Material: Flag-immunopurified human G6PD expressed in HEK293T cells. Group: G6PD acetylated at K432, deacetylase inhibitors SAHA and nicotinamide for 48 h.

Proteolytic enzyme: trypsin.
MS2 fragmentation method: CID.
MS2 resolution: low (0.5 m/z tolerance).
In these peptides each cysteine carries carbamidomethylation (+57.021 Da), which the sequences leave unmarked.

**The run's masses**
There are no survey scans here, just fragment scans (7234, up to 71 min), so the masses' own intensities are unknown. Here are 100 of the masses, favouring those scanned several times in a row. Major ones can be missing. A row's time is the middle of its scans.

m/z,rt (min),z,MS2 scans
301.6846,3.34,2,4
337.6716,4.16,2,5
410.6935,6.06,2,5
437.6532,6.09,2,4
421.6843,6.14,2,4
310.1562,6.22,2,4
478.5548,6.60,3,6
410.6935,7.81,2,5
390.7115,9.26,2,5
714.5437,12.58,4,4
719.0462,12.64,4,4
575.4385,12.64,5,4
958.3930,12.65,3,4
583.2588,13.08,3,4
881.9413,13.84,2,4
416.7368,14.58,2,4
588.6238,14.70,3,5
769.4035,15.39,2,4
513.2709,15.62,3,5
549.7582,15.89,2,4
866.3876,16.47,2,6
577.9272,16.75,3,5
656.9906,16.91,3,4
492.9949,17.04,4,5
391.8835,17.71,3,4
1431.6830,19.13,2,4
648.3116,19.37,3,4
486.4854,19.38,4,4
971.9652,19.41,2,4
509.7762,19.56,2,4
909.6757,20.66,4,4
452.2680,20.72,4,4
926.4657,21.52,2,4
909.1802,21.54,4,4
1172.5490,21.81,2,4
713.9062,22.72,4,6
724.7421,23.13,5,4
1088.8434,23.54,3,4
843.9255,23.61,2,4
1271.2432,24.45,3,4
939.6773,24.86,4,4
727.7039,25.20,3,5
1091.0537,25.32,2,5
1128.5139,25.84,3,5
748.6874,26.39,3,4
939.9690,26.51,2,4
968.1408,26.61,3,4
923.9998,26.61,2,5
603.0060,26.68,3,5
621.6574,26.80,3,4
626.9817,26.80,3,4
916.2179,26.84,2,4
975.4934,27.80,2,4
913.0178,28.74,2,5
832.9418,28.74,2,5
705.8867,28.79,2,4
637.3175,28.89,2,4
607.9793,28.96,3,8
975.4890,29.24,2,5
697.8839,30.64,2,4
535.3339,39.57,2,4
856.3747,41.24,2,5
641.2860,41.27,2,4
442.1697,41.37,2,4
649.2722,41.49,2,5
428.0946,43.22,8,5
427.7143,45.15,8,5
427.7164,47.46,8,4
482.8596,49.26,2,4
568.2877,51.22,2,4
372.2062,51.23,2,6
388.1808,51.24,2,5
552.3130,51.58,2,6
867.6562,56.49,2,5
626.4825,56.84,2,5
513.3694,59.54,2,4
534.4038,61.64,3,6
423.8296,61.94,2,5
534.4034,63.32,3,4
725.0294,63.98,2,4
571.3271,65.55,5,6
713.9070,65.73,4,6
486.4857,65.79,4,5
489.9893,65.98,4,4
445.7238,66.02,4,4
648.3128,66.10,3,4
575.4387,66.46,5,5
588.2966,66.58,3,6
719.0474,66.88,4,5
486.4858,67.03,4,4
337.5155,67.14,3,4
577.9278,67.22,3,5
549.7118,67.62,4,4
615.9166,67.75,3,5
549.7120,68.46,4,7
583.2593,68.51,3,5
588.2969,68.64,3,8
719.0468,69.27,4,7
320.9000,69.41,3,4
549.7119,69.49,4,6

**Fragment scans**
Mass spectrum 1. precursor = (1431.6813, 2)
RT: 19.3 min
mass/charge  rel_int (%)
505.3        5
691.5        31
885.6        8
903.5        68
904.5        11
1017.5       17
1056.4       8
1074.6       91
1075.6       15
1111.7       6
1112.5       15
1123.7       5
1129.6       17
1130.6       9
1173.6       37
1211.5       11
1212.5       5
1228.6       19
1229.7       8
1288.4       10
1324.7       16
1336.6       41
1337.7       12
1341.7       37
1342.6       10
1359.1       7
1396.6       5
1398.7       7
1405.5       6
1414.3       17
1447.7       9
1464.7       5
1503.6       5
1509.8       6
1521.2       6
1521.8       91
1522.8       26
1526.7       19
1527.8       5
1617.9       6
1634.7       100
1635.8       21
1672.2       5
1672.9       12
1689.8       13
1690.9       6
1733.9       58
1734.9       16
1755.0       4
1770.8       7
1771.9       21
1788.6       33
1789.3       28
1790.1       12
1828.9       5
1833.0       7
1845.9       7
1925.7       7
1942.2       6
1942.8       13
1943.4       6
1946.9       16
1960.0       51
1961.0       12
Candidate: CISE(me)VQANNVVLGQYVGNPDGEGEATK (prob. 80%) / anything else (prob. 20%)
Fragment assignments: 505.3 y5, 691.5 y7, 903.5 y9, 1017.5 y10, 1074.6 y11, 1173.6 y12, 1336.6 y13, 1464.7 y14, 1521.8 y15, 1634.7 y16, 1733.9 y17, 1833.0 y18, 1946.9 y19, 1129.6 b10, 1228.6 b11, 1341.7 b12, 1398.7 b13, 1526.7 b14, 1689.8 b15, 1845.9 b17, 1960.0 b18, 885.6 y9-H2O, 1056.4 y11-H2O, 1447.7 y14-NH3, 1503.6 y15-H2O, 1617.9 y16-NH3, 1111.7 b10-H2O, 1112.5 b10-NH3, 1211.5 b11-NH3, 1324.7 b12-NH3, 1509.8 b14-NH3, 1672.9 b15-NH3, 1770.8 b16-H2O, 1771.9 b16-NH3, 1828.9 b17-NH3, 1942.8 b18-NH3, 904.5 y9 M+1, 1075.6 y11 M+1, 1130.6 b10 M+1, 1212.5 b11-NH3 M+1, 1229.7 b11 M+1, 1337.7 y13 M+1, 1342.6 b12 M+1, 1522.8 y15 M+1, 1527.8 b14 M+1, 1635.8 y16 M+1, 1690.9 b15 M+1, 1734.9 y17 M+1, 1961.0 b18 M+1

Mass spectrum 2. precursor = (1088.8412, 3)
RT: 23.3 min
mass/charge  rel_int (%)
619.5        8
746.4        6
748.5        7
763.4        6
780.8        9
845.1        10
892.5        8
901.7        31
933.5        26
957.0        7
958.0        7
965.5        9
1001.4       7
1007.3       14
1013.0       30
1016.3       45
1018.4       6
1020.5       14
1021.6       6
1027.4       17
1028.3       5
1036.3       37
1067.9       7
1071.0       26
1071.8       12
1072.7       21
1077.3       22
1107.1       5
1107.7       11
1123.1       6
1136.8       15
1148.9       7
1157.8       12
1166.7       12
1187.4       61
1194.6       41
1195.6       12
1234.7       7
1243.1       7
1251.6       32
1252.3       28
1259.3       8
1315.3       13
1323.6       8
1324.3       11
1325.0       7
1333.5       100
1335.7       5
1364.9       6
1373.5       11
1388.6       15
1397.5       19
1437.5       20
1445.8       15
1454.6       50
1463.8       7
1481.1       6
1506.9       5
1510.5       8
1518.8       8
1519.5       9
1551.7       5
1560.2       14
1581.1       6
Candidate: DIENQYETQITQIEHEVSSSGQEVQSSAK (prob. 99%)
Fragment assignments: 619.5 y6, 748.5 y7, 933.5 y9, 1020.5 y10, 1107.7 y11, 1194.6 y12, 780.8 y15++, 845.1 y16++, 901.7 y17++, 1016.3 y19++, 1072.7 y20++, 1136.8 y21++, 1187.4 y22++, 1251.6 y23++, 1333.5 y24++, 1397.5 y25++, 1454.6 y26++, 1518.8 y27++, 1013.0 y27+++, 763.4 b6, 1234.7 b10, 1335.7 b11, 1463.8 b12, 1036.3 b17++, 1123.1 b19++, 1166.7 b20++, 1259.3 b22++, 1323.6 b23++, 1373.5 b24++, 1437.5 b25++, 1560.2 b28++, 746.4 b6-NH3, 892.5 b7 or y17-H2O++, 965.5 y18++ or a8, 1071.0 b18-NH3++ or b18-H2O++, 1021.6 y10 M+1, 1195.6 y12 M+1

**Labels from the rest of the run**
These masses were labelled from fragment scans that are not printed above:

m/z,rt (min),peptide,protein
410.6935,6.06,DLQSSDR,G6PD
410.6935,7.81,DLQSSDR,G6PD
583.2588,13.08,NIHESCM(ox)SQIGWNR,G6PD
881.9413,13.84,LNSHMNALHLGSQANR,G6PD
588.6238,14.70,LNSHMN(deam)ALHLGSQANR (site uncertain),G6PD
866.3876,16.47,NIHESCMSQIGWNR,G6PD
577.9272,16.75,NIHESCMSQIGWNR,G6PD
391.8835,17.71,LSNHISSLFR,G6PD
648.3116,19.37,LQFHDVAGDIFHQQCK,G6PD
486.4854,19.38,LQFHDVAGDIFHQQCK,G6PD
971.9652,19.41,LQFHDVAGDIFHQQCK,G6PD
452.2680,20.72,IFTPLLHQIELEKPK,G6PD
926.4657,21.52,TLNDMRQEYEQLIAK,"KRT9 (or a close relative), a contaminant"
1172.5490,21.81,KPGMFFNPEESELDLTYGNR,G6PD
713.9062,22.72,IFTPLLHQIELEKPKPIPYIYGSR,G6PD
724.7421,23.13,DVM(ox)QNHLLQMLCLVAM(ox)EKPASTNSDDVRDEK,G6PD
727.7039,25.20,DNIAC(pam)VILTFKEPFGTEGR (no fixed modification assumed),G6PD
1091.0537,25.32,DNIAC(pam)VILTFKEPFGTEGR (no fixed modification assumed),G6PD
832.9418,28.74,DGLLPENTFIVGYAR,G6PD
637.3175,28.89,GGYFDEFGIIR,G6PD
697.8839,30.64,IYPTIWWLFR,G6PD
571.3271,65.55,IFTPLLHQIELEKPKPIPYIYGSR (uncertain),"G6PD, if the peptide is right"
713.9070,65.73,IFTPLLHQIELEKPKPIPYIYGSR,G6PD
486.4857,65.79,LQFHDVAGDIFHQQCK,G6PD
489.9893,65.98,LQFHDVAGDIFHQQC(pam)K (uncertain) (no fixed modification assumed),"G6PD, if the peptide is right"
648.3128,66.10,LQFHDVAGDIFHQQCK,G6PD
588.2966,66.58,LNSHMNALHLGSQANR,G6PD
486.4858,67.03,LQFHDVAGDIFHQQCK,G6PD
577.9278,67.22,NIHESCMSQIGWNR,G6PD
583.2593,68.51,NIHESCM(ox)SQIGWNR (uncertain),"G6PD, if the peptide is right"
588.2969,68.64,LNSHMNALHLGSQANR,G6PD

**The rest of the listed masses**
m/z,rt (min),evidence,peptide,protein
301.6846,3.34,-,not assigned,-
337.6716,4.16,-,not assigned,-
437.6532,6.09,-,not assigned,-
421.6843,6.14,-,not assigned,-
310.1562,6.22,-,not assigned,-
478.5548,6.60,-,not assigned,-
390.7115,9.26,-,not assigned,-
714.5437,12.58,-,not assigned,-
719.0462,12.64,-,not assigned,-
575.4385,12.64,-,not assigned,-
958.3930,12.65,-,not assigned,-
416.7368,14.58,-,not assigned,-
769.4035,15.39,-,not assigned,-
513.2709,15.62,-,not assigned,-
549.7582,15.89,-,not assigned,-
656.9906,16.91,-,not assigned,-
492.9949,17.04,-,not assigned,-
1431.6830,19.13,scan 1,CISE(me)VQANNVVLGQYVGNPDGEGEATK (uncertain),"G6PD, if the peptide is right"
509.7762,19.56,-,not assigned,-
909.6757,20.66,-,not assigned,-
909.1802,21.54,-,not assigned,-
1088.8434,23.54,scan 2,DIENQYETQITQIEHEVSSSGQEVQSSAK,"KRT9 (or a close relative), a contaminant"
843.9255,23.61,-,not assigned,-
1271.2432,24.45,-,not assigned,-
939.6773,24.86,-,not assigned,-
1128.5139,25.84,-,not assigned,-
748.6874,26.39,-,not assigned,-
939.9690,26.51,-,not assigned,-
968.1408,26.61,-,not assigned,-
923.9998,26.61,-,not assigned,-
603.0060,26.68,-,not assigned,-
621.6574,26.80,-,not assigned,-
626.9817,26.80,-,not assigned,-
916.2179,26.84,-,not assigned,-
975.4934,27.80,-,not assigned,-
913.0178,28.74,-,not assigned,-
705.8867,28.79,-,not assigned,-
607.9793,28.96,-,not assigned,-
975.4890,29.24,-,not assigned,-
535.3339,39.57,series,"likely an ethoxylated polymer, in a series with steps of C2H4O",-
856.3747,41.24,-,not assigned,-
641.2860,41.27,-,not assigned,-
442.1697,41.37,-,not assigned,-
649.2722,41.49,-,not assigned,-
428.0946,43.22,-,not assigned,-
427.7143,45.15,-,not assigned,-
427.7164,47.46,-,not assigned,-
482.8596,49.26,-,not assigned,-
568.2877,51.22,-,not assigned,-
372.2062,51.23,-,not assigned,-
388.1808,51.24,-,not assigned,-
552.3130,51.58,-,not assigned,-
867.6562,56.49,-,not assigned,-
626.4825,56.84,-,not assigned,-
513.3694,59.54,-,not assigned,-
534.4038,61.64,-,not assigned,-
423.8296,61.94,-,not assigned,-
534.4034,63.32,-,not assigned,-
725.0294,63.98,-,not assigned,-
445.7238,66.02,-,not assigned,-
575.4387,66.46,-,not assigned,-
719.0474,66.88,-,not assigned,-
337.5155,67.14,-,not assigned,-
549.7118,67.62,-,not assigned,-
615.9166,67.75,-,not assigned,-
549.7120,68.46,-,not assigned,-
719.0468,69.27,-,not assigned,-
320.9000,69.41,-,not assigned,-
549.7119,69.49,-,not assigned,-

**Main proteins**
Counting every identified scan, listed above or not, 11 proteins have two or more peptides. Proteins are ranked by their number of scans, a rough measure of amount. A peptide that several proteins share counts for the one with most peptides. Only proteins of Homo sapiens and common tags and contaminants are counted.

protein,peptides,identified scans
"Glucose-6-phosphate 1-dehydrogenase (G6PD, P11413)",113,1674
"Keratin, type II cytoskeletal 1 (KRT1, P04264), a common contaminant",41,71
"Keratin, type I cytoskeletal 9 (KRT9, P35527), a common contaminant",30,63
"Keratin, type I cytoskeletal 10 (KRT10, P13645), a common contaminant",23,39
"Trypsin (P00761, Sus scrofa), a common contaminant",4,21
"Keratin, type II cytoskeletal 2 epidermal (KRT2, P35908), a common contaminant",14,18
"Keratin, type I cytoskeletal 14 (KRT14, P02533), a common contaminant",7,8
"Keratin, type II cytoskeletal 5 (KRT5, P13647), a common contaminant",6,6
"Keratin, type II cytoskeletal 6A (KRT6A, P02538), a common contaminant",5,5
"Keratin, type I cytoskeletal 16 (KRT16, P08779), a common contaminant",3,3
"Dermcidin (DCD, P81605), a common contaminant",2,2